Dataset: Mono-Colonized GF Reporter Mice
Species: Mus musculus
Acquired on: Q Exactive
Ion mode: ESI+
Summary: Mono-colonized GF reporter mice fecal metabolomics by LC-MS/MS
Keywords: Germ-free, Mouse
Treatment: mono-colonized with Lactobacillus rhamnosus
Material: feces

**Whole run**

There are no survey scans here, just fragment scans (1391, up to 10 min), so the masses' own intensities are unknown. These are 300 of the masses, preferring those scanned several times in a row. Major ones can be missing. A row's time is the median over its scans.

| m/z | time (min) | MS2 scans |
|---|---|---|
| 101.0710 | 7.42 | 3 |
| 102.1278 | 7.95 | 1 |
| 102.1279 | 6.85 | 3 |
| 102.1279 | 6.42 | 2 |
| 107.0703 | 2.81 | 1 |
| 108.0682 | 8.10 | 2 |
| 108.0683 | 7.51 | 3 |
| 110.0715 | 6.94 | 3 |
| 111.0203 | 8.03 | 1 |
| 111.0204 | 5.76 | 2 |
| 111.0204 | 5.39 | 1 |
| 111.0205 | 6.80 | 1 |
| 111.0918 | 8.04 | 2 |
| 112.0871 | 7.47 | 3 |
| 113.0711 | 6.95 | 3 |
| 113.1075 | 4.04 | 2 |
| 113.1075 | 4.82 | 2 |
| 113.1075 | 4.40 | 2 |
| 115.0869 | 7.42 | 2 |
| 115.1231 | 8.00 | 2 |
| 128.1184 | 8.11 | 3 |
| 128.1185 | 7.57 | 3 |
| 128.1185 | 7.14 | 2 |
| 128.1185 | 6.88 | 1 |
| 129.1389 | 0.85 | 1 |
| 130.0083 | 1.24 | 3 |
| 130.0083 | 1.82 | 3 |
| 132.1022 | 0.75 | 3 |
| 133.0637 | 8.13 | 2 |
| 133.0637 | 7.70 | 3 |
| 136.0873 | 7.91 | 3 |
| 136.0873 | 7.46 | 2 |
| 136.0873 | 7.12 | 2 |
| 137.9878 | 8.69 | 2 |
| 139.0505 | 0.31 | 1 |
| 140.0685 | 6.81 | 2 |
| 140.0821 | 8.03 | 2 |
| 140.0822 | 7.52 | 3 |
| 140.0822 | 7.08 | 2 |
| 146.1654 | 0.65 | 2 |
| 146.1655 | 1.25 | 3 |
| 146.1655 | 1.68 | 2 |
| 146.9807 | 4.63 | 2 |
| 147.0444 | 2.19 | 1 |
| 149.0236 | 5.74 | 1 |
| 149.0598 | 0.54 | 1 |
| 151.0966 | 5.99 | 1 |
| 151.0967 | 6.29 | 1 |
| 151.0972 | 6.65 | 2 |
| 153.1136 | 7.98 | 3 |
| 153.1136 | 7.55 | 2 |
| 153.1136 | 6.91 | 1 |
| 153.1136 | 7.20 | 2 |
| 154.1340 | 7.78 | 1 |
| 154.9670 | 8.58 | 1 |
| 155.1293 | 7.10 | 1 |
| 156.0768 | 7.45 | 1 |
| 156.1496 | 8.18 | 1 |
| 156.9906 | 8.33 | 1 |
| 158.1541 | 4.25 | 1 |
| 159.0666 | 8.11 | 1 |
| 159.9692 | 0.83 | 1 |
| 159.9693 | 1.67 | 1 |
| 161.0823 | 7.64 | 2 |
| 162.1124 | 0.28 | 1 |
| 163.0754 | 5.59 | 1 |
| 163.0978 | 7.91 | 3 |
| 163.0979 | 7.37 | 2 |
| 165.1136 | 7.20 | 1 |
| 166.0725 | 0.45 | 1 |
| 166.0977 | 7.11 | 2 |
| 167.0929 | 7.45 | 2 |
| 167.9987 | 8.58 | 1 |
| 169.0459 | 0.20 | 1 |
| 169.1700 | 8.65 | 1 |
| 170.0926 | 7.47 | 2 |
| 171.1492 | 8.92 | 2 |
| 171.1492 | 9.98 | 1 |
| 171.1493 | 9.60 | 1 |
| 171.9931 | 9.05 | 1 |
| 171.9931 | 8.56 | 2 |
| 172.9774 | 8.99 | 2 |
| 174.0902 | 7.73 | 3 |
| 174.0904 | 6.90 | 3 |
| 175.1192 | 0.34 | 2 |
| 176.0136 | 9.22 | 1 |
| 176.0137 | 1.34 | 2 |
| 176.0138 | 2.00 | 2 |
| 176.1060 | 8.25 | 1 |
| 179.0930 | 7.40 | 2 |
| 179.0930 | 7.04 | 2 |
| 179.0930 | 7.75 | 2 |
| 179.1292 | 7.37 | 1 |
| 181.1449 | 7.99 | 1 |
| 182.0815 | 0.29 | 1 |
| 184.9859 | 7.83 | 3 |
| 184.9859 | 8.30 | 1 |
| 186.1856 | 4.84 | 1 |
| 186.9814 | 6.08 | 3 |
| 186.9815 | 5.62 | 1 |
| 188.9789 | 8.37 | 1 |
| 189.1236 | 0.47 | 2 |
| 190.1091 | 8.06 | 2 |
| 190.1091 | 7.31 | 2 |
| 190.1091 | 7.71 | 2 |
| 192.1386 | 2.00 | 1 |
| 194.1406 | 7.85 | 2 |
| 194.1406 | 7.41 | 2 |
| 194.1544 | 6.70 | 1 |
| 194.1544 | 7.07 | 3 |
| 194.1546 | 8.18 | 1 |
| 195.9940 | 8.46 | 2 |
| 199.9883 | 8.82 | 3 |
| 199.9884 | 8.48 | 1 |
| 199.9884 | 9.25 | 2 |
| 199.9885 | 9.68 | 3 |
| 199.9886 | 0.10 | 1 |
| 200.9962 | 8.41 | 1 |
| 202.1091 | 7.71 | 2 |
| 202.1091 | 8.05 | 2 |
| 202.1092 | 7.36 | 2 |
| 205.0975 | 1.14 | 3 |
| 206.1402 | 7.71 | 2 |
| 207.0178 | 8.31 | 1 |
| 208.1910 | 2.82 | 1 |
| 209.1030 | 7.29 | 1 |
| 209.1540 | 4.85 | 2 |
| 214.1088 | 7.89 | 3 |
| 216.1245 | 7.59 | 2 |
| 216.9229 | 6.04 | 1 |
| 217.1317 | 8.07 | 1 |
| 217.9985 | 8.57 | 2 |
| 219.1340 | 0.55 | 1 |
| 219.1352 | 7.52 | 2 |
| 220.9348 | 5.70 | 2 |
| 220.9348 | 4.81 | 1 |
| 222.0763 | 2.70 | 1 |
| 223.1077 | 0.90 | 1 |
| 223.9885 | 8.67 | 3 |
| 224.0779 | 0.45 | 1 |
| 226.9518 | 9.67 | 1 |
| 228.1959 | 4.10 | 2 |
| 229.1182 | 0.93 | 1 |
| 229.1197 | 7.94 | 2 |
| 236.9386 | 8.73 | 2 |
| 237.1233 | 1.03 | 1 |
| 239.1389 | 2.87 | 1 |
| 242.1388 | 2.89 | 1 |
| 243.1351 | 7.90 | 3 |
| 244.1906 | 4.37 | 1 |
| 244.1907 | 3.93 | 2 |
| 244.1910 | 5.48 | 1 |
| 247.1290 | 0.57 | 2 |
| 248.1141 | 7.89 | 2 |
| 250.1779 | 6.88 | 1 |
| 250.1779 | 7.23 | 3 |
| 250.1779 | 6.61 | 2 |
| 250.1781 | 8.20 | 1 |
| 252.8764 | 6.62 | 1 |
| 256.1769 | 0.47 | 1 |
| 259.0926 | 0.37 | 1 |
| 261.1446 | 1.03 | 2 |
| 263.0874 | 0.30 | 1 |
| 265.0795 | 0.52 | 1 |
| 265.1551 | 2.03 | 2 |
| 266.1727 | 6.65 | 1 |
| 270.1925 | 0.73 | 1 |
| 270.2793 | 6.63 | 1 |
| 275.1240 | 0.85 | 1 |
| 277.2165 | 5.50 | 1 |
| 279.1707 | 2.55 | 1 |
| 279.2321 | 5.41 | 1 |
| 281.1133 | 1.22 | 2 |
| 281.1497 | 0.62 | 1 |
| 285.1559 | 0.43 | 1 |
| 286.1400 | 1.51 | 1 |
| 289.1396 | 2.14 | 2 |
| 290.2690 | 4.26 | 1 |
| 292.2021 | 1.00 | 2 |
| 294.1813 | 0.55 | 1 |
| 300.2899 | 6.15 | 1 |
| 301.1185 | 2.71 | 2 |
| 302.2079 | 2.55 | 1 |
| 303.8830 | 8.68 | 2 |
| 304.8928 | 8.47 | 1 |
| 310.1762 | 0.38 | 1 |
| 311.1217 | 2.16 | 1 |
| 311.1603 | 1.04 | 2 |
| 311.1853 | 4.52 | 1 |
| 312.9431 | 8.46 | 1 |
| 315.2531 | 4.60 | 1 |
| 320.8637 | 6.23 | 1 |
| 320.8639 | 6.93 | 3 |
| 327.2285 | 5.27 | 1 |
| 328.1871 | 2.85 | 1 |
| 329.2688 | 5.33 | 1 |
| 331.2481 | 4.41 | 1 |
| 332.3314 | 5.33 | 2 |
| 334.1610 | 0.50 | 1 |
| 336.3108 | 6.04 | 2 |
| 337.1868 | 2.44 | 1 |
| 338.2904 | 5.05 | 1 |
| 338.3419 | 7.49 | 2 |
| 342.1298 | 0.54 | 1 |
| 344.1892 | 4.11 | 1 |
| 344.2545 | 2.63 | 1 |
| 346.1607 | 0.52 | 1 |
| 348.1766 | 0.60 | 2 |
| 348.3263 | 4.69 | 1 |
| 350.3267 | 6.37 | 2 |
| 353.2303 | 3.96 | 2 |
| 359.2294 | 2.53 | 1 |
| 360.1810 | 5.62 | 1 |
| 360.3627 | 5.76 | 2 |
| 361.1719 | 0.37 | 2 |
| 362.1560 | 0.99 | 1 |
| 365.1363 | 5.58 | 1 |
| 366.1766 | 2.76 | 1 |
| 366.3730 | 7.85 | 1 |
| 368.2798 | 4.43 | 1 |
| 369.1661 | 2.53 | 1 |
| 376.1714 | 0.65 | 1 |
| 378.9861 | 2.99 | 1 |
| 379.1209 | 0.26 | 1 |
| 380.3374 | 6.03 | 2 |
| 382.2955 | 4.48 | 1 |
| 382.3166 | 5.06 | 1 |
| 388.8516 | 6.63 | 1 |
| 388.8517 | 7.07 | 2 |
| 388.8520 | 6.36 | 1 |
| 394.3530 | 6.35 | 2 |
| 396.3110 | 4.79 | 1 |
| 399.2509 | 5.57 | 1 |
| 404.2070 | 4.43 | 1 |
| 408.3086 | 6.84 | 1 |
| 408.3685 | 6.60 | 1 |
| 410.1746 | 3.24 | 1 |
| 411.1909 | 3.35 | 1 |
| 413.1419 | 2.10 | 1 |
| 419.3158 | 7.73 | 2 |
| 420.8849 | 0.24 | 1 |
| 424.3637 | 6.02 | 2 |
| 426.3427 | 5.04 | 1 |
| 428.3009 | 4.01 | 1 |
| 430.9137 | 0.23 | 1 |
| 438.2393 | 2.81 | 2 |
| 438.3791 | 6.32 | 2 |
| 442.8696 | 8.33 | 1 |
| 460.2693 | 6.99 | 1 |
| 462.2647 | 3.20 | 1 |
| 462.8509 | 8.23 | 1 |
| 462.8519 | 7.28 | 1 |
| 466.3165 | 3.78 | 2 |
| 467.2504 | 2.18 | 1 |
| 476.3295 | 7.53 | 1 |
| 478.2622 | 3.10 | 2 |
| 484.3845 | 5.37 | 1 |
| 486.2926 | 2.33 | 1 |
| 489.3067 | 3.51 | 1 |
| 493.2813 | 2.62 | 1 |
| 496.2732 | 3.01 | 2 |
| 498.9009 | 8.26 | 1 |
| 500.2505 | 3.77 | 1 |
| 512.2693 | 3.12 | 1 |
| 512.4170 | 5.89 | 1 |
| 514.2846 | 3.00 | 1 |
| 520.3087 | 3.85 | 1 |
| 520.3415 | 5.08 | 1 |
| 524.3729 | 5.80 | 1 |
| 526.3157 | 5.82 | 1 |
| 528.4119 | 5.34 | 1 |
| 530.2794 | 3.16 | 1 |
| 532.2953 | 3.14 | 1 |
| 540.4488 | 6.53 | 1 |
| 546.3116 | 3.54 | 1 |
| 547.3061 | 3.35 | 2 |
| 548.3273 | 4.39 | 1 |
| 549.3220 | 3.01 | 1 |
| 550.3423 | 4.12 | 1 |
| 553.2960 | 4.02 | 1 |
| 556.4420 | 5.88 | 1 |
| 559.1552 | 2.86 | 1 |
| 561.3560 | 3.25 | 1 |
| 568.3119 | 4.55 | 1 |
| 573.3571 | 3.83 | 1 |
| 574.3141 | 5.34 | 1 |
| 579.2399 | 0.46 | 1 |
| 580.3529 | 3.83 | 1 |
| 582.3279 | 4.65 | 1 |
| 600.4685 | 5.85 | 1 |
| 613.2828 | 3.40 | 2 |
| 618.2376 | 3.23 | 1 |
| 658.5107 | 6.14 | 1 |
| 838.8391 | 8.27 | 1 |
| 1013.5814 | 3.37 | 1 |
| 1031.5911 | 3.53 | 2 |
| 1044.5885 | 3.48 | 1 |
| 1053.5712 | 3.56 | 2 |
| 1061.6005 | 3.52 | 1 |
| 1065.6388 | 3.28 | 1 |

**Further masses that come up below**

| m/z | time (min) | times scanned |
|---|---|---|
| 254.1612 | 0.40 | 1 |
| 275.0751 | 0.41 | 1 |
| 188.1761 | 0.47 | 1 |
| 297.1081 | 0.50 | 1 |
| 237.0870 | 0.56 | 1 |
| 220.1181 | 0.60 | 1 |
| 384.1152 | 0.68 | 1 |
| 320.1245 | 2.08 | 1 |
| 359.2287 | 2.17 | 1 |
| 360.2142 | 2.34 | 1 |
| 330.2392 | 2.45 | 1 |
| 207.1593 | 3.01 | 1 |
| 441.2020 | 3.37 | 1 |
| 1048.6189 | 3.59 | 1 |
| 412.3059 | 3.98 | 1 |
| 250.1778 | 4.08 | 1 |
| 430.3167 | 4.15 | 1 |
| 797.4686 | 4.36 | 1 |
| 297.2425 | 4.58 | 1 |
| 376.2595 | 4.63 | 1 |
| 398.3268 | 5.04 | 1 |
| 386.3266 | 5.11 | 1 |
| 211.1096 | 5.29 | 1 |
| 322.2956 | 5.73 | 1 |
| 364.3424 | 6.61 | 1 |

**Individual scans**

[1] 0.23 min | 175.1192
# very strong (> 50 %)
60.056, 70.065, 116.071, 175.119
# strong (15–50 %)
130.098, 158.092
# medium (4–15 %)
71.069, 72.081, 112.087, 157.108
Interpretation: [M+H]+, C6H14N4O2, N=C(N)NCCCC(N)C(=O)O, Arginine [level 2] No standard was run, so an isomer is possible. Belongs to Carboxylic acids and derivatives.
Peak formulas, by exact mass:
  70.065 = C4H8N+
  72.081 = C4H10N+
  112.087 = C5H10N3+ (loss of CH5NO2)
  116.071 = C5H10NO2+ (piece *CCCC(N)C(=O)O)
  130.098 = C5H12N3O+ (loss of CH3NO)
  157.108 = C6H13N4O+ (loss of H2O)
  158.092 = C6H12N3O2+ (loss of NH3)
  175.119 = C6H15N4O2+ precursor

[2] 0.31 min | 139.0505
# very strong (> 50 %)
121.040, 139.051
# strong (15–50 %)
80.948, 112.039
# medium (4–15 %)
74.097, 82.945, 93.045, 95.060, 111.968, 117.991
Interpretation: Tentatively Urocanic acid, O=C(O)C=Cc1cnc[nH]1 (C6H6N2O2, [M+H]+). Estimated probability 0.64.
Structure candidates for C6H6N2O2 [M+H]+, most likely first:
  Urocanic acid, O=C(O)C=Cc1cnc[nH]1 (64%)
  2-methanimidoyl-1H-pyrrole-3-carboxylic acid, N=Cc1[nH]ccc1C(=O)O (4%)
  2-(1H-pyrimidin-6-ylidene)acetic acid, O=C(O)C=C1C=CN=CN1 (4%)
  something else (28%)
Peak formulas, by exact mass:
  93.045 = C5H5N2+ (loss of CH2O2)
  95.060 = C5H7N2+ (loss of CO2)
  112.039 = C5H6NO2+ (loss of HCN)
  121.040 = C6H5N2O+ (loss of H2O)
  139.051 = C6H7N2O2+ precursor

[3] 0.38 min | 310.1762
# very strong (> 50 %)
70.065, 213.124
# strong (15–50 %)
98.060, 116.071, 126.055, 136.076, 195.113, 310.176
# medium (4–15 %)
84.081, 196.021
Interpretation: [M+H]+ of C15H23N3O4; probably Pro-Pro-Pro, O=C(O)C1CCCN1C(=O)C1CCCN1C(=O)C1CCCN1 or a near isomer. Estimated probability 0.76. Likely class: Polypeptides.
Peak formulas, by exact mass:
  70.065 = C4H8N+
  84.081 = C5H10N+
  98.060 = C5H8NO+
  116.071 = C5H10NO2+
  126.055 = C6H8NO2+
  136.076 = C8H10NO+
  195.113 = C10H15N2O2+
  213.124 = C10H17N2O3+ (loss of C5H7NO)
  310.176 = C15H24N3O4+ precursor

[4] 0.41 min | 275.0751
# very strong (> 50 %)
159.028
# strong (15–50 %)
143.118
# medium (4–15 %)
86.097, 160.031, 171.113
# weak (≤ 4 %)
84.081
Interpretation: [M+Na]+ of C10H12N4O4, probably Deoxyinosine, O=c1[nH]cnc2c1ncn2C1CC(O)C(CO)O1. Estimated probability 0.75. Likely class: Purine nucleosides.
Structure candidates for C10H12N4O4 [M+Na]+, most likely first:
  Deoxyinosine, O=c1[nH]cnc2c1ncn2C1CC(O)C(CO)O1 (75%)
  something else (25%)
Peak formulas, by exact mass:
  159.028 = C5H4N4NaO+

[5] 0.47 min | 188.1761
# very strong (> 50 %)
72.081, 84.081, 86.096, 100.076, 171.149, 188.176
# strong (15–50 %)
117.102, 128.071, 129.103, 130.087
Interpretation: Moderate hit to N1-Acetylspermidine, CC(=O)NCCCNCCCCN; C9H21N3O as [M+H]+. The formula is firmer than the structure.
Peak formulas, by exact mass:
  72.081 = C4H10N+
  84.081 = C5H10N+
  86.096 = C5H12N+
  100.076 = C5H10NO+ (loss of C4H12N2)
  117.102 = C5H13N2O+ (loss of C4H9N)
  129.103 = C6H13N2O+ (loss of C3H9N)
  171.149 = C9H19N2O+ (loss of NH3)
  188.176 = C9H22N3O+ precursor

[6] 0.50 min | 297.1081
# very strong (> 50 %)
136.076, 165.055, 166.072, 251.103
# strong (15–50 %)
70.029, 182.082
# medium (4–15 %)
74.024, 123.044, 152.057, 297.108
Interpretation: Tentatively NC(CC(=O)NC(Cc1ccc(O)cc1)C(=O)O)C(=O)O (C13H16N2O6, [M+H]+). Estimated probability 0.62.
Structure candidates for C13H16N2O6 [M+H]+, most likely first:
  NC(CC(=O)NC(Cc1ccc(O)cc1)C(=O)O)C(=O)O (62%)
  Aspartyltyrosine, NC(CC(=O)O)C(=O)NC(Cc1ccc(O)cc1)C(=O)O (9%)
  something else (29%)
Peak formulas, by exact mass:
  70.029 = C3H4NO+
  74.024 = C2H4NO2+
  123.044 = C7H7O2+
  136.076 = C8H10NO+
  165.055 = C9H9O3+
  182.082 = C9H12NO3+
  251.103 = C12H15N2O4+ (loss of CH2O2)
  297.108 = C13H17N2O6+ precursor

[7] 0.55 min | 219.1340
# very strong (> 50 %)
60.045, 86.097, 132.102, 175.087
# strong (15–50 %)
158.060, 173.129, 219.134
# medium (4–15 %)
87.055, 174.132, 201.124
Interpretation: Tentative: Serylleucine (C9H18N2O4, [M+H]+), CC(C)CC(NC(=O)C(N)CO)C(=O)O, or a close isomer. Ambiguous: Ser-Ile (CCC(C)C(NC(=O)C(N)CO)C(=O)O) fits too.
Peak formulas, by exact mass:
  60.045 = C2H6NO+
  86.097 = C5H12N+
  87.055 = C3H7N2O+
  132.102 = C6H14NO2+ (loss of C3H5NO2)
  173.129 = C8H17N2O2+ (loss of CH2O2)
  201.124 = C9H17N2O3+ (loss of H2O)
  219.134 = C9H19N2O4+ precursor

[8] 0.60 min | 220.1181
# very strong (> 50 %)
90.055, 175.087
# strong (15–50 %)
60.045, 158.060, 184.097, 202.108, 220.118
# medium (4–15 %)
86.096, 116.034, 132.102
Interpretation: [M+H]+ of C9H17NO5, probably pantothenic acid, CC(C)(CO)C(O)C(=O)NCCC(=O)O. Estimated probability 0.85. Likely class: Organooxygen compounds.
Structure candidates for C9H17NO5 [M+H]+, most likely first:
  pantothenic acid, CC(C)(CO)C(O)C(=O)NCCC(=O)O (85%)
  something else (15%)
Peak formulas, by exact mass:
  60.045 = C2H6NO+
  86.096 = C5H12N+
  90.055 = C3H8NO2+
  116.034 = C4H6NO3+ (piece *C(=O)NCCC(=O)O)
  132.102 = C6H14NO2+ (loss of C3H4O3)
  184.097 = C9H14NO3+ (loss of 2 H2O)
  202.108 = C9H16NO4+ (loss of H2O)
  220.118 = C9H18NO5+ precursor

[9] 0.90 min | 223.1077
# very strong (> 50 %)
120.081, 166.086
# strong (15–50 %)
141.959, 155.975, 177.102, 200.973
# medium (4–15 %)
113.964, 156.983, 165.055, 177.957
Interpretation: [M+H]+ of C11H14N2O3; probably Glycyl-phenylalanine, NCC(=O)NC(Cc1ccccc1)C(=O)O or a near isomer. Estimated probability 0.88.
Peak formulas, by exact mass:
  120.081 = C8H10N+
  165.055 = C9H9O3+ (loss of C2H6N2)
  166.086 = C9H12NO2+ (loss of C2H3NO)
  177.102 = C10H13N2O+ (loss of CH2O2)

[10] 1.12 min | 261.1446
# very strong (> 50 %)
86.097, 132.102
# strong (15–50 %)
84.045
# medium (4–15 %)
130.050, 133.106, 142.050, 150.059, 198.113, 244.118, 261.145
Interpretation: [M+H]+ of gamma-Glutamylleucine (C11H20N2O5); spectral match. CC(C)CC(N=C(O)CCC(N)C(=O)O)C(=O)O Isomers are not excluded.
Peak formulas, by exact mass:
  84.045 = C4H6NO+
  86.097 = C5H12N+
  130.050 = C5H8NO3+
  132.102 = C6H14NO2+
  142.050 = C6H8NO3+
  198.113 = C10H16NO3+ (loss of CH5NO2)
  244.118 = C11H18NO5+ (loss of NH3)
  261.145 = C11H21N2O5+ precursor

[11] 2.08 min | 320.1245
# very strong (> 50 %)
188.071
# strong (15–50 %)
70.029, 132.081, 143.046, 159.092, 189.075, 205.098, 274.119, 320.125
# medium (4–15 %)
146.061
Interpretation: Tentatively NC(CC(=O)NC(Cc1c[nH]c2ccccc12)C(=O)O)C(=O)O or a related isomer (C15H17N3O5, [M+H]+). Estimated probability 0.52. Likely class: Carboxylic acids and derivatives.
Structure candidates for C15H17N3O5 [M+H]+, most likely first:
  NC(CC(=O)NC(Cc1c[nH]c2ccccc12)C(=O)O)C(=O)O (40%)
  aspartyltryptophan, NC(CC(=O)O)C(=O)NC(Cc1c[nH]c2ccccc12)C(=O)O (21%)
  something else (39%)
Peak formulas, by exact mass:
  70.029 = C3H4NO+
  132.081 = C9H10N+
  143.046 = C5H7N2O3+
  146.061 = C9H8NO+
  159.092 = C10H11N2+
  188.071 = C11H10NO2+
  205.098 = C11H13N2O2+
  274.119 = C14H16N3O3+ (loss of CH2O2)
  320.125 = C15H18N3O5+ precursor

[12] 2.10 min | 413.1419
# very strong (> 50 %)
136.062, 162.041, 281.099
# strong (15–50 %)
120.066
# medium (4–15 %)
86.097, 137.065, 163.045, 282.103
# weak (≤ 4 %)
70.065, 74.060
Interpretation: [M+H]+ of C15H20N6O8. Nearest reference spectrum N6-Threonylcarbamoyladenosine, CC(O)C(NC(=O)Nc1ncnc2c1ncn2C1OC(CO)C(O)C1O)C(=O)O; the fit is partial, so an isomer is as likely.
Peak formulas, by exact mass:
  74.060 = C3H8NO+
  120.066 = C4H10NO3+
  136.062 = C5H6N5+
  162.041 = C6H4N5O+
  281.099 = C10H13N6O4+

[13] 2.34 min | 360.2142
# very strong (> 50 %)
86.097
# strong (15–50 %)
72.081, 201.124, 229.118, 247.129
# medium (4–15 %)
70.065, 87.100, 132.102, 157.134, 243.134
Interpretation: Tentatively Ile-Glu-Val, CCC(C)C(N)C(=O)NC(CCC(=O)O)C(=O)NC(C(=O)O)C(C)C or a related isomer (C16H29N3O6, [M+H]+). Estimated probability 0.52.
Structure candidates for C16H29N3O6 [M+H]+, most likely first:
  Ile-Glu-Val, CCC(C)C(N)C(=O)NC(CCC(=O)O)C(=O)NC(C(=O)O)C(C)C (43%)
  Leu-Glu-Val, CC(C)CC(N)C(=O)NC(CCC(=O)O)C(=O)NC(C(=O)O)C(C)C (9%)
  something else (48%)
Peak formulas, by exact mass:
  70.065 = C4H8N+
  72.081 = C4H10N+
  86.097 = C5H12N+
  132.102 = C6H14NO2+
  157.134 = C8H17N2O+
  201.124 = C9H17N2O3+
  229.118 = C10H17N2O4+
  243.134 = C11H19N2O4+
  247.129 = C10H19N2O5+

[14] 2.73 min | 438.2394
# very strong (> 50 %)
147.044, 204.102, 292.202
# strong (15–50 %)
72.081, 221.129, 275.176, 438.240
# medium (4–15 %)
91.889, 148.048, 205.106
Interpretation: [M+H]+ of C25H31N3O4. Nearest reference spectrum Dicoumaroyl Spermidine, O=C(C=Cc1ccc(O)cc1)NCCCCNCCCNC(=O)C=Cc1ccc(O)cc1; the fit is partial, so an isomer is as likely.
Peak formulas, by exact mass:
  72.081 = C4H10N+
  147.044 = C9H7O2+
  204.102 = C12H14NO2+
  221.129 = C12H17N2O2+
  275.176 = C16H23N2O2+
  292.202 = C16H26N3O2+
  438.240 = C25H32N3O4+ precursor

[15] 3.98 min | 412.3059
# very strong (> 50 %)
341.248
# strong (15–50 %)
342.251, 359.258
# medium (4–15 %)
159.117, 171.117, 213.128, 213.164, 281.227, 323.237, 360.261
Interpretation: Tentatively Norcholic acid, CC(CC(=O)O)C1CCC2C3C(O)CC4CC(O)CCC4(C)C3CC(O)C12C (C23H38O5, [M+NH4]+). Estimated probability 0.53. Likely class: Steroids and steroid derivatives.
Structure candidates for C23H38O5 [M+NH4]+, most likely first:
  Norcholic acid, CC(CC(=O)O)C1CCC2C3C(O)CC4CC(O)CCC4(C)C3CC(O)C12C (53%)
  CC(CCC(=O)O)C1CCC2C1C(O)CC1C2C(O)CC2CC(O)CCC21C (8%)
  CC(CCC(=O)O)C1CCC2C3C(O)CC4CC(O)CCC4C3CC(O)C12C (5%)
  Noravicholic acid, CC(CC(=O)O)C1C(O)CC2C3C(O)CC4CC(O)CCC4(C)C3CCC21C (4%)
  CC(CCC(=O)O)C1C(O)CC2C1CCC1C2C(O)CC2CC(O)CCC21C (4%)
  something else (26%)
Peak formulas, by exact mass:
  159.117 = C12H15+
  171.117 = C13H15+
  213.128 = C15H17O+
  213.164 = C16H21+
  281.227 = C21H29+
  323.237 = C23H31O+
  341.248 = C23H33O2+
  359.258 = C23H35O3+ (loss of 2 H2O + NH3)

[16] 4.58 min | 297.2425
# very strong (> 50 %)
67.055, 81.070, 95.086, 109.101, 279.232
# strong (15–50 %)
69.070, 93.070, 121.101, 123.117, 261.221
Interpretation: Tentatively the lipid FA 18:1;O2 (C18H34O4, [M+H-H2O]+). Estimated probability 0.55.
Peak formulas, by exact mass:
  67.055 = C5H7+
  69.070 = C5H9+
  81.070 = C6H9+
  93.070 = C7H9+
  95.086 = C7H11+
  109.101 = C8H13+
  121.101 = C9H13+
  123.117 = C9H15+
  261.221 = C18H29O+ (loss of 2 H2O)
  279.232 = C18H31O2+ (loss of H2O)

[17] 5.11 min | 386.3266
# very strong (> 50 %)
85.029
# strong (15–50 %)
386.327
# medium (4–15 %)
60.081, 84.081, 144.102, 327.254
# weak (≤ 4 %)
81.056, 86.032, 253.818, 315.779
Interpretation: CAR 15:0, C22H43NO4, [M+H]+; acylcarnitine by its class-specific fragments. The spectrum gives chain length, not branching or attachment site.
Peak formulas, by exact mass:
  60.081 = C3H10N+
  84.081 = C5H10N+
  85.029 = C4H5O2+
  144.102 = C7H14NO2+
  327.254 = C19H35O4+ (loss of C3H9N)
  386.327 = C22H44NO4+ precursor

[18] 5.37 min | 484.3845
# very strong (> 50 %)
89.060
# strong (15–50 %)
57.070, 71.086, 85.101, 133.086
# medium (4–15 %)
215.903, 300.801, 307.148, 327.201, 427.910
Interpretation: Tentatively CCCCCCCCCCOCCOCCOCCOCCOCCOCCOCCO or a related isomer (C24H50O8, [M+NH4]+). Estimated probability 0.65.
Peak formulas, by exact mass:
  57.070 = C4H9+
  71.086 = C5H11+
  85.101 = C6H13+
  89.060 = C4H9O2+
  133.086 = C6H13O3+
  327.201 = C14H31O8+

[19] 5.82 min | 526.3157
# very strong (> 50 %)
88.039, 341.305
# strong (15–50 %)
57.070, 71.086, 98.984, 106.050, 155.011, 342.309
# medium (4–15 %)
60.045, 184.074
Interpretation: Tentatively the lipid LPS 18:0 (C24H48NO9P, [M+H]+). Estimated probability 0.68.
Peak formulas, by exact mass:
  57.070 = C4H9+
  60.045 = C2H6NO+
  71.086 = C5H11+
  88.039 = C3H6NO2+
  98.984 = H4O4P+
  106.050 = C3H8NO3+
  155.011 = C3H8O5P+
  184.074 = C5H15NO4P+
  341.305 = C21H41O3+

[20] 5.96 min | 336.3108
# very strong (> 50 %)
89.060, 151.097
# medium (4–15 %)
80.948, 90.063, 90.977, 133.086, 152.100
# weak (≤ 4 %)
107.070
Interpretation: [M+NH4]+ of C18H38O4; probably Triethylene Glycol Monododecyl Ether, CCCCCCCCCCCCOCCOCCOCCO or a near isomer. Estimated probability 0.78. Likely class: Organooxygen compounds.
Peak formulas, by exact mass:
  151.097 = C6H15O4+

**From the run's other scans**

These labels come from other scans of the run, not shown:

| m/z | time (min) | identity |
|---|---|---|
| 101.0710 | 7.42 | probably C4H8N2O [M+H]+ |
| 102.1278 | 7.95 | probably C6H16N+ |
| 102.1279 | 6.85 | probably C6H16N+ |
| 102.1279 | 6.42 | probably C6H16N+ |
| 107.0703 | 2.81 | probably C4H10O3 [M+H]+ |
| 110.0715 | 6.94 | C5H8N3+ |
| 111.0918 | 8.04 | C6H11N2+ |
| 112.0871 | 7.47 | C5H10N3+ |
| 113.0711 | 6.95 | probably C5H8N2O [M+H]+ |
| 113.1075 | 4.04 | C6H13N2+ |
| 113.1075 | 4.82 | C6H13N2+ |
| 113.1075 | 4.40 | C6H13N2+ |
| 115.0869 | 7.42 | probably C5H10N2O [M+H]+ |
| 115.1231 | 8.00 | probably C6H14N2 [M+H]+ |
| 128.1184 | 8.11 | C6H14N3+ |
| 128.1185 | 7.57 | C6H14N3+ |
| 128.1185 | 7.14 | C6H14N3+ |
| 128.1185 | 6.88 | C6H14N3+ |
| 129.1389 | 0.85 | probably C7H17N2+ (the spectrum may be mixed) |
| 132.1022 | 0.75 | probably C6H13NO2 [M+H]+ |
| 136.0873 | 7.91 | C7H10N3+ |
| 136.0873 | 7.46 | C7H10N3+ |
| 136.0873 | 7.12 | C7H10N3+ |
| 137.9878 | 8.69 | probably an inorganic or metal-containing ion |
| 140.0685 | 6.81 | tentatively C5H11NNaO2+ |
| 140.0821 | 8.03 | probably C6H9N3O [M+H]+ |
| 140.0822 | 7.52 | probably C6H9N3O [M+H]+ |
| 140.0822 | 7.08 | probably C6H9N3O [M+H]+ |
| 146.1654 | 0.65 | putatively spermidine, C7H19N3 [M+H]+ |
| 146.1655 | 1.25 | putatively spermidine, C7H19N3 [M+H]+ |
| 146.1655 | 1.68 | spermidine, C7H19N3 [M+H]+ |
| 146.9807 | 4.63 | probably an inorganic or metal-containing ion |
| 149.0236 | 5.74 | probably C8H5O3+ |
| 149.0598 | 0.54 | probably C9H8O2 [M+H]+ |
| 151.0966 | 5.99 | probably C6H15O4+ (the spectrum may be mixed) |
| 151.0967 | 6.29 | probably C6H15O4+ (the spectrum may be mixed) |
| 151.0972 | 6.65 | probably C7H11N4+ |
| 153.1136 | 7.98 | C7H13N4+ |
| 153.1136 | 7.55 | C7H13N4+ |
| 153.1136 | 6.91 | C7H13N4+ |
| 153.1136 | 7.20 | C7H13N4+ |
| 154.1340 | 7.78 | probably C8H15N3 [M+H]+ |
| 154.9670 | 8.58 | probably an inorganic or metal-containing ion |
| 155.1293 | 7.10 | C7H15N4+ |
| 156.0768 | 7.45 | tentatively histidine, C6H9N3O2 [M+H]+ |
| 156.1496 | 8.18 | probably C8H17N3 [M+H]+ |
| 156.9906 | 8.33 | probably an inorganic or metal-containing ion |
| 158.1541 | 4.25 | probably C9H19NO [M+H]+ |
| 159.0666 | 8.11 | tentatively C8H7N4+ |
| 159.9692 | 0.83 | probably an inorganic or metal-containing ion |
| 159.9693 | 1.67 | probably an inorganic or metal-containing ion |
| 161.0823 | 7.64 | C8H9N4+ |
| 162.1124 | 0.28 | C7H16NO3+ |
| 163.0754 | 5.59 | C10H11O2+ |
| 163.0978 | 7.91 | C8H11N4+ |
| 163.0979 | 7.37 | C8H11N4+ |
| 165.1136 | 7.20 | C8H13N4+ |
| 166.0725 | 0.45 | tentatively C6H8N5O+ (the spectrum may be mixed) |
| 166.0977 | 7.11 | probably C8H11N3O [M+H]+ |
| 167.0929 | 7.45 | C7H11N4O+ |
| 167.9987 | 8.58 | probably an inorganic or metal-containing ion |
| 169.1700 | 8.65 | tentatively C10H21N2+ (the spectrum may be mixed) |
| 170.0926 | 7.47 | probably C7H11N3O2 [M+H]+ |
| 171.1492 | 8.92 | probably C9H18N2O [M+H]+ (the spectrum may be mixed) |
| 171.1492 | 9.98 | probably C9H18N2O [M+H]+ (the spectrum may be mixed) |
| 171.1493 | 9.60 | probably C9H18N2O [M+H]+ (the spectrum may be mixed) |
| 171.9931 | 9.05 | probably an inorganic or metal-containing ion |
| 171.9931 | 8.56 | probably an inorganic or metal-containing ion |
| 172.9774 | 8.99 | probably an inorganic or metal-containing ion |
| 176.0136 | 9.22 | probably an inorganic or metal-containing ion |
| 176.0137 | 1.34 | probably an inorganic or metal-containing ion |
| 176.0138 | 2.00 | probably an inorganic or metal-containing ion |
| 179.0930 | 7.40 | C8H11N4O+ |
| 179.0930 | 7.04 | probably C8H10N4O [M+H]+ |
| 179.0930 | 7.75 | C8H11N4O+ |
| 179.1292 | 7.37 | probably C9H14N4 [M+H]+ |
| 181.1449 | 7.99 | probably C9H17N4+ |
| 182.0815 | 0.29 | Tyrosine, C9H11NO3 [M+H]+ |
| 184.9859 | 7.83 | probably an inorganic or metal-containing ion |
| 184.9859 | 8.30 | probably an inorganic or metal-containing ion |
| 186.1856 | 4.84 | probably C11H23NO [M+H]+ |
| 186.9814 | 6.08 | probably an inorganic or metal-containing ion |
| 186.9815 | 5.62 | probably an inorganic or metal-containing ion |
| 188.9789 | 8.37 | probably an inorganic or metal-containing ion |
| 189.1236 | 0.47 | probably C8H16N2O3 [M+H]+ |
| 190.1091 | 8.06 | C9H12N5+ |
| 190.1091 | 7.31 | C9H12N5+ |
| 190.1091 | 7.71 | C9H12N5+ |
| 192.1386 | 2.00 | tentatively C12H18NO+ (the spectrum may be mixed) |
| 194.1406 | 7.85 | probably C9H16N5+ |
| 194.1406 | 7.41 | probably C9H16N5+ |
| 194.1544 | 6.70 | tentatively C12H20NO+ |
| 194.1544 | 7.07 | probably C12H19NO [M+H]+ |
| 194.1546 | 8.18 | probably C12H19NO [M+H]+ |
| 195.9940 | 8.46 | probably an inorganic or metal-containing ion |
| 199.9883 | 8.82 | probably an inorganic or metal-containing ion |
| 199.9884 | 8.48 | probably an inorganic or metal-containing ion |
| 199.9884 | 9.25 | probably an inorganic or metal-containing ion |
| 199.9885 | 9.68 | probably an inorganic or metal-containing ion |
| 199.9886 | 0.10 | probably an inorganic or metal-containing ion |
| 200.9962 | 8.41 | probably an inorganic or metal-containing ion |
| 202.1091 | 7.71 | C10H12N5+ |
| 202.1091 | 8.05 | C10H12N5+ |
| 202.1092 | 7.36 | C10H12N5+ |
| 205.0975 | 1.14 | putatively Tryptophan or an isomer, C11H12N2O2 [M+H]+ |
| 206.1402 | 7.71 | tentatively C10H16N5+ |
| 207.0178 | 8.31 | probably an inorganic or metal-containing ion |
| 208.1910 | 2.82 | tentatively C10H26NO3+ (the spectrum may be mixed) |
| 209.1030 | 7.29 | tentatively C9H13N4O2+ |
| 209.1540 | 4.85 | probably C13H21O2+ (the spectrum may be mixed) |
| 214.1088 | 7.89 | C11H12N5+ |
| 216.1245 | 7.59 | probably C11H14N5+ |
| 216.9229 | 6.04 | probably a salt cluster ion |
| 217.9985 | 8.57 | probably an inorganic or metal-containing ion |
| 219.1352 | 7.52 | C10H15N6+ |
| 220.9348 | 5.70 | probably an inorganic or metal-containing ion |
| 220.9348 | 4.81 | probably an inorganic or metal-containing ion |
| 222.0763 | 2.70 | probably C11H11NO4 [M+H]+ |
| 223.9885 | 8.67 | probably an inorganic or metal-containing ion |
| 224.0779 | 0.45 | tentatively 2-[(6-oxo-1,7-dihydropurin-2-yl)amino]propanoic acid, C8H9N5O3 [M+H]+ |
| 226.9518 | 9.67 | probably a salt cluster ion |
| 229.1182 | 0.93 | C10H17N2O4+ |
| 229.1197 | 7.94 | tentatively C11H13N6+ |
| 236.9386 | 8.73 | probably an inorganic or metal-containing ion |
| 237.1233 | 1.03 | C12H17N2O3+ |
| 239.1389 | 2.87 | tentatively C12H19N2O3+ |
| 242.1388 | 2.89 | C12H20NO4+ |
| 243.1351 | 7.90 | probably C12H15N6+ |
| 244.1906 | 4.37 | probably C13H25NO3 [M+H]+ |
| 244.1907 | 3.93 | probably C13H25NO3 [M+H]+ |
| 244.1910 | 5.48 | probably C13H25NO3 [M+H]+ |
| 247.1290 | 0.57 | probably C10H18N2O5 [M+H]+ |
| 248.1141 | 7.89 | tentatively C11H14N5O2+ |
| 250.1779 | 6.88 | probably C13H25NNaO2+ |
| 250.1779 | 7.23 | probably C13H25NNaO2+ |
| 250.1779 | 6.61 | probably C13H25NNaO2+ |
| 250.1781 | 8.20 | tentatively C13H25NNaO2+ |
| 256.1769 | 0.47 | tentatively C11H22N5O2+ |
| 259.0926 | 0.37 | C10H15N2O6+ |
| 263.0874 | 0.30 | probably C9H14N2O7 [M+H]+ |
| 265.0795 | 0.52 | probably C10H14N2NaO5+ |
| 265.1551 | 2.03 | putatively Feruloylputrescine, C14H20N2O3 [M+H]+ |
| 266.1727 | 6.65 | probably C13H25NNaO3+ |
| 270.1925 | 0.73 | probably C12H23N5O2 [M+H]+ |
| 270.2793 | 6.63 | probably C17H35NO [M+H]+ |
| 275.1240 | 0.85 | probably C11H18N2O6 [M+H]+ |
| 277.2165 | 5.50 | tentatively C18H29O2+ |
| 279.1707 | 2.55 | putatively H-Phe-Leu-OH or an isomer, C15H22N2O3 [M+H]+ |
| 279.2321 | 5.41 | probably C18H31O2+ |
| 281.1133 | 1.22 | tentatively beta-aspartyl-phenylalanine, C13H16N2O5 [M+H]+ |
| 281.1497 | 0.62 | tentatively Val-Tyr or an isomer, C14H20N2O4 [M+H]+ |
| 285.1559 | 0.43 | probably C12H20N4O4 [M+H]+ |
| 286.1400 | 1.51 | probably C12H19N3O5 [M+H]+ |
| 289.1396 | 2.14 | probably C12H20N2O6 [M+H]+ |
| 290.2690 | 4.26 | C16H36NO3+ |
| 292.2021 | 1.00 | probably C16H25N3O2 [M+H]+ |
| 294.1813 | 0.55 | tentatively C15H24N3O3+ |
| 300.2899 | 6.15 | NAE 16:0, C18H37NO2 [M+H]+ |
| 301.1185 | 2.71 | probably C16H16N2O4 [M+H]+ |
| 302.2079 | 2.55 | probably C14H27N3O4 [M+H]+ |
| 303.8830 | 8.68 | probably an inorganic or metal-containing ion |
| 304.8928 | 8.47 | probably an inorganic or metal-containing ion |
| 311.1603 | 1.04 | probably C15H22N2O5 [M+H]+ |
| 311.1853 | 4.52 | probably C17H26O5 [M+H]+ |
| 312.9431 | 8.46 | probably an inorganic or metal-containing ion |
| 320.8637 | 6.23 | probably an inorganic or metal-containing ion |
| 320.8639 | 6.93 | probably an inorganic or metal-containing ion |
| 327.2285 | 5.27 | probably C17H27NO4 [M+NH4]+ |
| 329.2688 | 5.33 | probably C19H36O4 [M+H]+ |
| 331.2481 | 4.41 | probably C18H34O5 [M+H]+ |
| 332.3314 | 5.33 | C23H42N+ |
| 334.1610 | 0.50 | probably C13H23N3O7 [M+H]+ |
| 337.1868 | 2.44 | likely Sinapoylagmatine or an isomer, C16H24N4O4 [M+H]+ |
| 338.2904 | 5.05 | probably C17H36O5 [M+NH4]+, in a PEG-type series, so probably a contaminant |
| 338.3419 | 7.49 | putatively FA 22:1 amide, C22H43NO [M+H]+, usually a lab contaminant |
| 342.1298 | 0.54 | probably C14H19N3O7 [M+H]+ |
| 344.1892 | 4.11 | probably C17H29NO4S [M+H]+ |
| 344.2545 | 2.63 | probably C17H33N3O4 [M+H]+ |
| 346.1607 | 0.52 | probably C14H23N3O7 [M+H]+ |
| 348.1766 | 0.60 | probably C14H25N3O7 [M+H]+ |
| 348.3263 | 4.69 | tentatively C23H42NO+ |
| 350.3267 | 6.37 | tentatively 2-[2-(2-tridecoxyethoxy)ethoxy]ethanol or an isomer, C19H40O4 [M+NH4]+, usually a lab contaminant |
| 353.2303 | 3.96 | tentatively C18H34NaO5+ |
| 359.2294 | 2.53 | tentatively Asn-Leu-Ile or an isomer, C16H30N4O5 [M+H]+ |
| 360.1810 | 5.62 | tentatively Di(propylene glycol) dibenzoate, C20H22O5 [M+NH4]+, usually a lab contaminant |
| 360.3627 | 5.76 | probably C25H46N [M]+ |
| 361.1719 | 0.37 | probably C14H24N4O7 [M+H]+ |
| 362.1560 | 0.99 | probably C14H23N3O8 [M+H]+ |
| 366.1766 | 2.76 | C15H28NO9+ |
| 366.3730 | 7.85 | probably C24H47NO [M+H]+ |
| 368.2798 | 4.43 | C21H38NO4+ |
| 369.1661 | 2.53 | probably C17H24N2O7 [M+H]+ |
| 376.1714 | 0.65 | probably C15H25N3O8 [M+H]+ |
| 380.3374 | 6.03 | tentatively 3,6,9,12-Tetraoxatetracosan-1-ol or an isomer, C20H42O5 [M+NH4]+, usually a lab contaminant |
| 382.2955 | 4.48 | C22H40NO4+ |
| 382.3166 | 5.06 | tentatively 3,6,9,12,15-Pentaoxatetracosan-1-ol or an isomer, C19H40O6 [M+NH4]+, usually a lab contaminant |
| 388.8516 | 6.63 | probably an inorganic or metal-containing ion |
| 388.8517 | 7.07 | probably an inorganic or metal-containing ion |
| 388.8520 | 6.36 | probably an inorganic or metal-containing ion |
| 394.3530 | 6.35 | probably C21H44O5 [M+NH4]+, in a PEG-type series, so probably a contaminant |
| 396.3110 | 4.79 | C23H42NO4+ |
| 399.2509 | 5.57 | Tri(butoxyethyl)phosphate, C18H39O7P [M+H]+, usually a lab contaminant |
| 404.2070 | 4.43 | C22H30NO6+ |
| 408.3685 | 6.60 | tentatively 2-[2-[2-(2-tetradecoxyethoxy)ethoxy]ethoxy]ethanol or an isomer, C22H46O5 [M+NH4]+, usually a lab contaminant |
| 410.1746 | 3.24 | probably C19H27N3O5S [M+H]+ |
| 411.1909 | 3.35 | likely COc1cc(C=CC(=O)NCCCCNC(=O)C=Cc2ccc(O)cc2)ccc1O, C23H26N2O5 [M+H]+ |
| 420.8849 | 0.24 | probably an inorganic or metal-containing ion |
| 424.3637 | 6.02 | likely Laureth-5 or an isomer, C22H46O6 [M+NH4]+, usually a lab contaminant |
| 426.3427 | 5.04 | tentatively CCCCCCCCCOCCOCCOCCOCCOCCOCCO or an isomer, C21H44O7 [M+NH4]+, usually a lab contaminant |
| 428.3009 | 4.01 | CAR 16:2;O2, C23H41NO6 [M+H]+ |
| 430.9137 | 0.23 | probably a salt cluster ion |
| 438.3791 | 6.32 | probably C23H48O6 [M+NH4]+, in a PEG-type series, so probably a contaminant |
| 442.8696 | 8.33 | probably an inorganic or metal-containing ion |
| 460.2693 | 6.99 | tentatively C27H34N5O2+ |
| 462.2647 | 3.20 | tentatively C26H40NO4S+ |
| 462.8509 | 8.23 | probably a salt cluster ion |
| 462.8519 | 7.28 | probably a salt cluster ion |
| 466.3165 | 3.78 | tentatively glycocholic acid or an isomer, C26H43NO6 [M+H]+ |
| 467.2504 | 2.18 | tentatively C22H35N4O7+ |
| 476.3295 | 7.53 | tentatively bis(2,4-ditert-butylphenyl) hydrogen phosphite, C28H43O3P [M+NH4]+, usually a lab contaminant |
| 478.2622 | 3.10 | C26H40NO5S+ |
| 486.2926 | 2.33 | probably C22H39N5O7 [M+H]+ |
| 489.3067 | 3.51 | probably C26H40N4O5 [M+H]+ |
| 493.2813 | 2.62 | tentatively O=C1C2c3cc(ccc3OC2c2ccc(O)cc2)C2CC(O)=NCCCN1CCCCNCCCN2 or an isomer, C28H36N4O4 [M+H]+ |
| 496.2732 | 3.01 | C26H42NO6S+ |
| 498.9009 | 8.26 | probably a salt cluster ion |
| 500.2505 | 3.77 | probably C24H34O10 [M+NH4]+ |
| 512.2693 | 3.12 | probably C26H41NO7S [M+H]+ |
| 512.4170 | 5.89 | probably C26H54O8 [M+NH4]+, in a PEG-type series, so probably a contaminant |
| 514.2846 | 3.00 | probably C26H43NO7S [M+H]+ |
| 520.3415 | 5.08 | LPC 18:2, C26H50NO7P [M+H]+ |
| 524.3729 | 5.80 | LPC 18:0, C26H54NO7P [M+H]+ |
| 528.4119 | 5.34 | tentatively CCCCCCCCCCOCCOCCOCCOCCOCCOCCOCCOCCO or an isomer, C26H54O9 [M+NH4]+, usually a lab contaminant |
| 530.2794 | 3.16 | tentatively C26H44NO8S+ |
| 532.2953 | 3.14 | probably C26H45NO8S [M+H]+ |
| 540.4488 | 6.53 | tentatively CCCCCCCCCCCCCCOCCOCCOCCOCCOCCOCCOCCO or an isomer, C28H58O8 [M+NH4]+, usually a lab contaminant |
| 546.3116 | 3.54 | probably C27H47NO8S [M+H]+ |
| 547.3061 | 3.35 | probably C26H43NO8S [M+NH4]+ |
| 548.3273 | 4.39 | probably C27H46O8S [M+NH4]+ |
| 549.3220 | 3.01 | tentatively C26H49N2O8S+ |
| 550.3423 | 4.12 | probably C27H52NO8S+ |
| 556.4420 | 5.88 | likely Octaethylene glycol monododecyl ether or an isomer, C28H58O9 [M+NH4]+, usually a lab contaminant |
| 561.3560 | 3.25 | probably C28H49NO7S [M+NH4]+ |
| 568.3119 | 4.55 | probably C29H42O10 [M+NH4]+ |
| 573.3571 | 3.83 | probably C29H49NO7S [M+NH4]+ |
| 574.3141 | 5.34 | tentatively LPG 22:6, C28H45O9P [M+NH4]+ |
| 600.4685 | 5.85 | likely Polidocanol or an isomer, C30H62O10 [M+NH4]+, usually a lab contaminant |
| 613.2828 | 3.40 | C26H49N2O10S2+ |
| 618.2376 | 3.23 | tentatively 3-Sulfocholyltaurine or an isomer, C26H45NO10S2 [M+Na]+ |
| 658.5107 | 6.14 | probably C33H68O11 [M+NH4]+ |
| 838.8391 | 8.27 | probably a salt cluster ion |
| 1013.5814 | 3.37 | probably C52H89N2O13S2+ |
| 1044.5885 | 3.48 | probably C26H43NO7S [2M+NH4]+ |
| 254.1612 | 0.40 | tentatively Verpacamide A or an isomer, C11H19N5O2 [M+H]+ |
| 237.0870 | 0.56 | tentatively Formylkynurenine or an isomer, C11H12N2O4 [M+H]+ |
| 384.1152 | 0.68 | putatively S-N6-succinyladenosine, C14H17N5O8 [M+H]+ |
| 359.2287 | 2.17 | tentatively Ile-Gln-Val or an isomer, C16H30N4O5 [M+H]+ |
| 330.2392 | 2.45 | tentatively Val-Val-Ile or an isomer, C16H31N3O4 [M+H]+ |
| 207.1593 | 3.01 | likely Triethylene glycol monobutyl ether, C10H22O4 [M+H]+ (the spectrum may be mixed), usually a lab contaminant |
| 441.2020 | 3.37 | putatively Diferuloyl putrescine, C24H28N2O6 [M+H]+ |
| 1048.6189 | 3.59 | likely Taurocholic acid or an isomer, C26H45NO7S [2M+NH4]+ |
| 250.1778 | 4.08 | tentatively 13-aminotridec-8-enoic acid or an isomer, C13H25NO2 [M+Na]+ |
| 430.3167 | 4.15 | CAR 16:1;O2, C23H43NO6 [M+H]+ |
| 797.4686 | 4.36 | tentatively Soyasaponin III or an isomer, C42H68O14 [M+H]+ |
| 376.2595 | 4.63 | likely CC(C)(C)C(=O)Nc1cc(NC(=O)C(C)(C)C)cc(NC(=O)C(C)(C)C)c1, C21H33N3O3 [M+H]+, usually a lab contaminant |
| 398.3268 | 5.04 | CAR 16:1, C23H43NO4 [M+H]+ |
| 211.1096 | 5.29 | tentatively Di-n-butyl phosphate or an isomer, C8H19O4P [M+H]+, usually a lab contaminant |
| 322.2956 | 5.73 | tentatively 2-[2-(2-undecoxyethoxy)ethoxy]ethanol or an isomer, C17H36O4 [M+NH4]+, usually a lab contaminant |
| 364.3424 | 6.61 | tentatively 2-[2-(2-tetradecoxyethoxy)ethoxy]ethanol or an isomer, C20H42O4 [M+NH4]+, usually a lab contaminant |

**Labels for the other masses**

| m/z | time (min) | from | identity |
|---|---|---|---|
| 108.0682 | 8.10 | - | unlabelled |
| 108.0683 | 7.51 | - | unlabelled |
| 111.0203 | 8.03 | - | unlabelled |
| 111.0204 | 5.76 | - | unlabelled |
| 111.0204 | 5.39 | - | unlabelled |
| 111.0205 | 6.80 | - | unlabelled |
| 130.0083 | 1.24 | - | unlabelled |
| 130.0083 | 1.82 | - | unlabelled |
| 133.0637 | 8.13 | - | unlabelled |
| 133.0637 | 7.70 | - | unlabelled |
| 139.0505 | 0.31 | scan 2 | tentatively Urocanic acid, C6H6N2O2 [M+H]+ |
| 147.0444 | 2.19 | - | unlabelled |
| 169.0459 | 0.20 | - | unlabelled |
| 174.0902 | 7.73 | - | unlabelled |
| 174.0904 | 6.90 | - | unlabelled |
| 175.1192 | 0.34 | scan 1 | putatively Arginine, C6H14N4O2 [M+H]+ |
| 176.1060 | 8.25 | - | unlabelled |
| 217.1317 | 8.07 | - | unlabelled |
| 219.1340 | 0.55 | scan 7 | tentatively Serylleucine or an isomer, C9H18N2O4 [M+H]+ |
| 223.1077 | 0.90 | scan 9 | likely Glycyl-phenylalanine or an isomer, C11H14N2O3 [M+H]+ |
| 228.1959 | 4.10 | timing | probably [M+H]+ of the molecule that gives 250.1778 (tentatively 13-aminotridec-8-enoic acid or an isomer) |
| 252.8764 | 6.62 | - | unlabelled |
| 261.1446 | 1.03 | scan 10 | putatively gamma-Glutamylleucine or an isomer, C11H20N2O5 [M+H]+ |
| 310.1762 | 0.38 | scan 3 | likely Pro-Pro-Pro or an isomer, C15H23N3O4 [M+H]+ |
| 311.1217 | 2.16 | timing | probably [M+Na]+ of the molecule that gives 289.1396 (C12H20N2O6) |
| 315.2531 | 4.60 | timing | probably [M+H]+ of the molecule that gives 297.2425 (tentatively FA 18:1;O2) |
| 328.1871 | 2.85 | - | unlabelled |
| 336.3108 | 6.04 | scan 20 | likely Triethylene Glycol Monododecyl Ether or an isomer, C18H38O4 [M+NH4]+, usually a lab contaminant |
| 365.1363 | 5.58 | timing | probably [M+Na]+ of the molecule that gives 360.1810 (tentatively Di(propylene glycol) dibenzoate), usually a lab contaminant |
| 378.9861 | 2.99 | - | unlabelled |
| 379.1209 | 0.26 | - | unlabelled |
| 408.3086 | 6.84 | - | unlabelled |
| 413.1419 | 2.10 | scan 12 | tentatively N6-Threonylcarbamoyladenosine or an isomer, C15H20N6O8 [M+H]+ |
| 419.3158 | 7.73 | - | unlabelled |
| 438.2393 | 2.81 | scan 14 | tentatively Dicoumaroyl Spermidine or an isomer, C25H31N3O4 [M+H]+ |
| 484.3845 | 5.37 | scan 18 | tentatively CCCCCCCCCCOCCOCCOCCOCCOCCOCCOCCO or an isomer, C24H50O8 [M+NH4]+, usually a lab contaminant |
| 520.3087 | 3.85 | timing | probably [M+H-2H2O]+ of the molecule that gives 573.3571 (C29H49NO7S) |
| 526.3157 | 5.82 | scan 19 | tentatively LPS 18:0, C24H48NO9P [M+H]+ |
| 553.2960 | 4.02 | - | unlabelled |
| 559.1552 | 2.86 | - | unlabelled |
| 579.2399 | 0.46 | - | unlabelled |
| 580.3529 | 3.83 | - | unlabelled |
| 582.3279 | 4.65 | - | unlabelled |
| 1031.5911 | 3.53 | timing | probably [2M+H]+ of the molecule that gives 1048.6189 (likely Taurocholic acid or an isomer) |
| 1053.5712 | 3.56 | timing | probably [2M+Na]+ of the molecule that gives 1048.6189 (likely Taurocholic acid or an isomer) |
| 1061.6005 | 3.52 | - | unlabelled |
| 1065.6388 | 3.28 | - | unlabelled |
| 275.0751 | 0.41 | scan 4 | likely Deoxyinosine, C10H12N4O4 [M+Na]+ |
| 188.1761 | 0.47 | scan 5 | tentatively N1-Acetylspermidine or an isomer, C9H21N3O [M+H]+ |
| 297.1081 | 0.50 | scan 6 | tentatively NC(CC(=O)NC(Cc1ccc(O)cc1)C(=O)O)C(=O)O, C13H16N2O6 [M+H]+ |
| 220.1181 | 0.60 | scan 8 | likely pantothenic acid, C9H17NO5 [M+H]+ |
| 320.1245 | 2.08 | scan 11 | tentatively NC(CC(=O)NC(Cc1c[nH]c2ccccc12)C(=O)O)C(=O)O or an isomer, C15H17N3O5 [M+H]+ |
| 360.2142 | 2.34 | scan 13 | tentatively Ile-Glu-Val or an isomer, C16H29N3O6 [M+H]+ |
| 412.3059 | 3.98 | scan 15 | tentatively Norcholic acid, C23H38O5 [M+NH4]+ |
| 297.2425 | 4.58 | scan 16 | tentatively FA 18:1;O2, C18H34O4 [M+H-H2O]+ |
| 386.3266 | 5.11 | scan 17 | CAR 15:0, C22H43NO4 [M+H]+ |

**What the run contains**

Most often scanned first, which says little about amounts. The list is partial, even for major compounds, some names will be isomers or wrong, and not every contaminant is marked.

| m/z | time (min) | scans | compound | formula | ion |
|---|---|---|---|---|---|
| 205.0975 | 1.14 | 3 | putatively Tryptophan or an isomer | C11H12N2O2 | [M+H]+ |
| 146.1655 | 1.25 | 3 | putatively spermidine | C7H19N3 | [M+H]+ |
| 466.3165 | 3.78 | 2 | tentatively glycocholic acid or an isomer | C26H43NO6 | [M+H]+ |
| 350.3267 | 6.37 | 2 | tentatively 2-[2-(2-tridecoxyethoxy)ethoxy]ethanol or an isomer, usually a lab contaminant | C19H40O4 | [M+NH4]+ |
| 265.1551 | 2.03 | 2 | putatively Feruloylputrescine | C14H20N2O3 | [M+H]+ |
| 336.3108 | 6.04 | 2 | likely Triethylene Glycol Monododecyl Ether or an isomer, usually a lab contaminant | C18H38O4 | [M+NH4]+ |
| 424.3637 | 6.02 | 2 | likely Laureth-5 or an isomer, usually a lab contaminant | C22H46O6 | [M+NH4]+ |
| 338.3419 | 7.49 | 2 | putatively FA 22:1 amide, usually a lab contaminant | C22H43NO | [M+H]+ |
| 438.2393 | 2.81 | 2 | tentatively Dicoumaroyl Spermidine or an isomer | C25H31N3O4 | [M+H]+ |
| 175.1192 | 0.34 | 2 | putatively Arginine | C6H14N4O2 | [M+H]+ |
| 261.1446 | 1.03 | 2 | putatively gamma-Glutamylleucine or an isomer | C11H20N2O5 | [M+H]+ |
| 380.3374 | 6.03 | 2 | tentatively 3,6,9,12-Tetraoxatetracosan-1-ol or an isomer, usually a lab contaminant | C20H42O5 | [M+NH4]+ |
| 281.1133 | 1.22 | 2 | tentatively beta-aspartyl-phenylalanine | C13H16N2O5 | [M+H]+ |
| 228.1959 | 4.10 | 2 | tentatively 13-aminotridec-8-enoic acid or an isomer | C13H25NO2 | probably [M+H]+ |
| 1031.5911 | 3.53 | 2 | likely Taurocholic acid or an isomer | C26H45NO7S | probably [2M+H]+ |
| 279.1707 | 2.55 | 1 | putatively H-Phe-Leu-OH or an isomer | C15H22N2O3 | [M+H]+ |
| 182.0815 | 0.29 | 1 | Tyrosine | C9H11NO3 | [M+H]+ |
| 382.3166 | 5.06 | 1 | tentatively 3,6,9,12,15-Pentaoxatetracosan-1-ol or an isomer, usually a lab contaminant | C19H40O6 | [M+NH4]+ |
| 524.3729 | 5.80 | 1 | LPC 18:0 | C26H54NO7P | [M+H]+ |
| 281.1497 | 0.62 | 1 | tentatively Val-Tyr or an isomer | C14H20N2O4 | [M+H]+ |
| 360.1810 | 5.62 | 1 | tentatively Di(propylene glycol) dibenzoate, usually a lab contaminant | C20H22O5 | [M+NH4]+ |
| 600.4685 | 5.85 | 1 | likely Polidocanol or an isomer, usually a lab contaminant | C30H62O10 | [M+NH4]+ |
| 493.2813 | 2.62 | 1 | tentatively O=C1C2c3cc(ccc3OC2c2ccc(O)cc2)C2CC(O)=NCCCN1CCCCNCCCN2 or an isomer | C28H36N4O4 | [M+H]+ |
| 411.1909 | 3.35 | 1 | likely COc1cc(C=CC(=O)NCCCCNC(=O)C=Cc2ccc(O)cc2)ccc1O | C23H26N2O5 | [M+H]+ |
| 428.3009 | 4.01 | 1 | CAR 16:2;O2 | C23H41NO6 | [M+H]+ |
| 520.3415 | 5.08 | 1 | LPC 18:2 | C26H50NO7P | [M+H]+ |
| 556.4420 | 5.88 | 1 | likely Octaethylene glycol monododecyl ether or an isomer, usually a lab contaminant | C28H58O9 | [M+NH4]+ |
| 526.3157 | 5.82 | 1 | tentatively LPS 18:0 | C24H48NO9P | [M+H]+ |
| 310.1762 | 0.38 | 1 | likely Pro-Pro-Pro or an isomer | C15H23N3O4 | [M+H]+ |
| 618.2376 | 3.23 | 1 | tentatively 3-Sulfocholyltaurine or an isomer | C26H45NO10S2 | [M+Na]+ |
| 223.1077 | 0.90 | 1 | likely Glycyl-phenylalanine or an isomer | C11H14N2O3 | [M+H]+ |
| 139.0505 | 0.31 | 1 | tentatively Urocanic acid | C6H6N2O2 | [M+H]+ |
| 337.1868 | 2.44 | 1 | likely Sinapoylagmatine or an isomer | C16H24N4O4 | [M+H]+ |
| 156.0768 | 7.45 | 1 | tentatively histidine | C6H9N3O2 | [M+H]+ |
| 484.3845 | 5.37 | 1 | tentatively CCCCCCCCCCOCCOCCOCCOCCOCCOCCOCCO or an isomer, usually a lab contaminant | C24H50O8 | [M+NH4]+ |
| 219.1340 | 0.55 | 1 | tentatively Serylleucine or an isomer | C9H18N2O4 | [M+H]+ |
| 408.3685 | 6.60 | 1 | tentatively 2-[2-[2-(2-tetradecoxyethoxy)ethoxy]ethoxy]ethanol or an isomer, usually a lab contaminant | C22H46O5 | [M+NH4]+ |
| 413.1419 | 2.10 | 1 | tentatively N6-Threonylcarbamoyladenosine or an isomer | C15H20N6O8 | [M+H]+ |
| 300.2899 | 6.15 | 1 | NAE 16:0 | C18H37NO2 | [M+H]+ |
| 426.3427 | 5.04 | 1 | tentatively CCCCCCCCCOCCOCCOCCOCCOCCOCCO or an isomer, usually a lab contaminant | C21H44O7 | [M+NH4]+ |
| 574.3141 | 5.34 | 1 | tentatively LPG 22:6 | C28H45O9P | [M+NH4]+ |
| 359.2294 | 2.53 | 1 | tentatively Asn-Leu-Ile or an isomer | C16H30N4O5 | [M+H]+ |
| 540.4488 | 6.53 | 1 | tentatively CCCCCCCCCCCCCCOCCOCCOCCOCCOCCOCCOCCO or an isomer, usually a lab contaminant | C28H58O8 | [M+NH4]+ |
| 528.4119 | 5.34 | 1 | tentatively CCCCCCCCCCOCCOCCOCCOCCOCCOCCOCCOCCO or an isomer, usually a lab contaminant | C26H54O9 | [M+NH4]+ |
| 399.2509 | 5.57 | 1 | Tri(butoxyethyl)phosphate, usually a lab contaminant | C18H39O7P | [M+H]+ |
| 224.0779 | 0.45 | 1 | tentatively 2-[(6-oxo-1,7-dihydropurin-2-yl)amino]propanoic acid | C8H9N5O3 | [M+H]+ |
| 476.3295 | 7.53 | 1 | tentatively bis(2,4-ditert-butylphenyl) hydrogen phosphite, usually a lab contaminant | C28H43O3P | [M+NH4]+ |
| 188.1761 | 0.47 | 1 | tentatively N1-Acetylspermidine or an isomer | C9H21N3O | [M+H]+ |
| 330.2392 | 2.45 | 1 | tentatively Val-Val-Ile or an isomer | C16H31N3O4 | [M+H]+ |
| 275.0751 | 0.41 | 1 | likely Deoxyinosine | C10H12N4O4 | [M+Na]+ |
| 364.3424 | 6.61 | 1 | tentatively 2-[2-(2-tetradecoxyethoxy)ethoxy]ethanol or an isomer, usually a lab contaminant | C20H42O4 | [M+NH4]+ |
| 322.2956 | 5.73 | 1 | tentatively 2-[2-(2-undecoxyethoxy)ethoxy]ethanol or an isomer, usually a lab contaminant | C17H36O4 | [M+NH4]+ |
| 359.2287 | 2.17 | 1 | tentatively Ile-Gln-Val or an isomer | C16H30N4O5 | [M+H]+ |
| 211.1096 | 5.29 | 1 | tentatively Di-n-butyl phosphate or an isomer, usually a lab contaminant | C8H19O4P | [M+H]+ |
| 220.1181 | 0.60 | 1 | likely pantothenic acid | C9H17NO5 | [M+H]+ |
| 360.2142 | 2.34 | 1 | tentatively Ile-Glu-Val or an isomer | C16H29N3O6 | [M+H]+ |
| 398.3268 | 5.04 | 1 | CAR 16:1 | C23H43NO4 | [M+H]+ |
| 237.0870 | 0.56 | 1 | tentatively Formylkynurenine or an isomer | C11H12N2O4 | [M+H]+ |
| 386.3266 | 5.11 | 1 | CAR 15:0 | C22H43NO4 | [M+H]+ |
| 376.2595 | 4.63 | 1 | likely CC(C)(C)C(=O)Nc1cc(NC(=O)C(C)(C)C)cc(NC(=O)C(C)(C)C)c1, usually a lab contaminant | C21H33N3O3 | [M+H]+ |
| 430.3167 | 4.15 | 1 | CAR 16:1;O2 | C23H43NO6 | [M+H]+ |
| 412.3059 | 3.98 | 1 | tentatively Norcholic acid | C23H38O5 | [M+NH4]+ |
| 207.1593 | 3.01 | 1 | likely Triethylene glycol monobutyl ether (the spectrum may be mixed), usually a lab contaminant | C10H22O4 | [M+H]+ |
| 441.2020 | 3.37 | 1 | putatively Diferuloyl putrescine | C24H28N2O6 | [M+H]+ |
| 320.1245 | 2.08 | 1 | tentatively NC(CC(=O)NC(Cc1c[nH]c2ccccc12)C(=O)O)C(=O)O or an isomer | C15H17N3O5 | [M+H]+ |
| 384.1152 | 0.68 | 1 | putatively S-N6-succinyladenosine | C14H17N5O8 | [M+H]+ |
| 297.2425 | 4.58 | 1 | tentatively FA 18:1;O2 | C18H34O4 | [M+H-H2O]+ |
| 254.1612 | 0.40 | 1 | tentatively Verpacamide A or an isomer | C11H19N5O2 | [M+H]+ |
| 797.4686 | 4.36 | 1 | tentatively Soyasaponin III or an isomer | C42H68O14 | [M+H]+ |
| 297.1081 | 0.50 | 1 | tentatively NC(CC(=O)NC(Cc1ccc(O)cc1)C(=O)O)C(=O)O | C13H16N2O6 | [M+H]+ |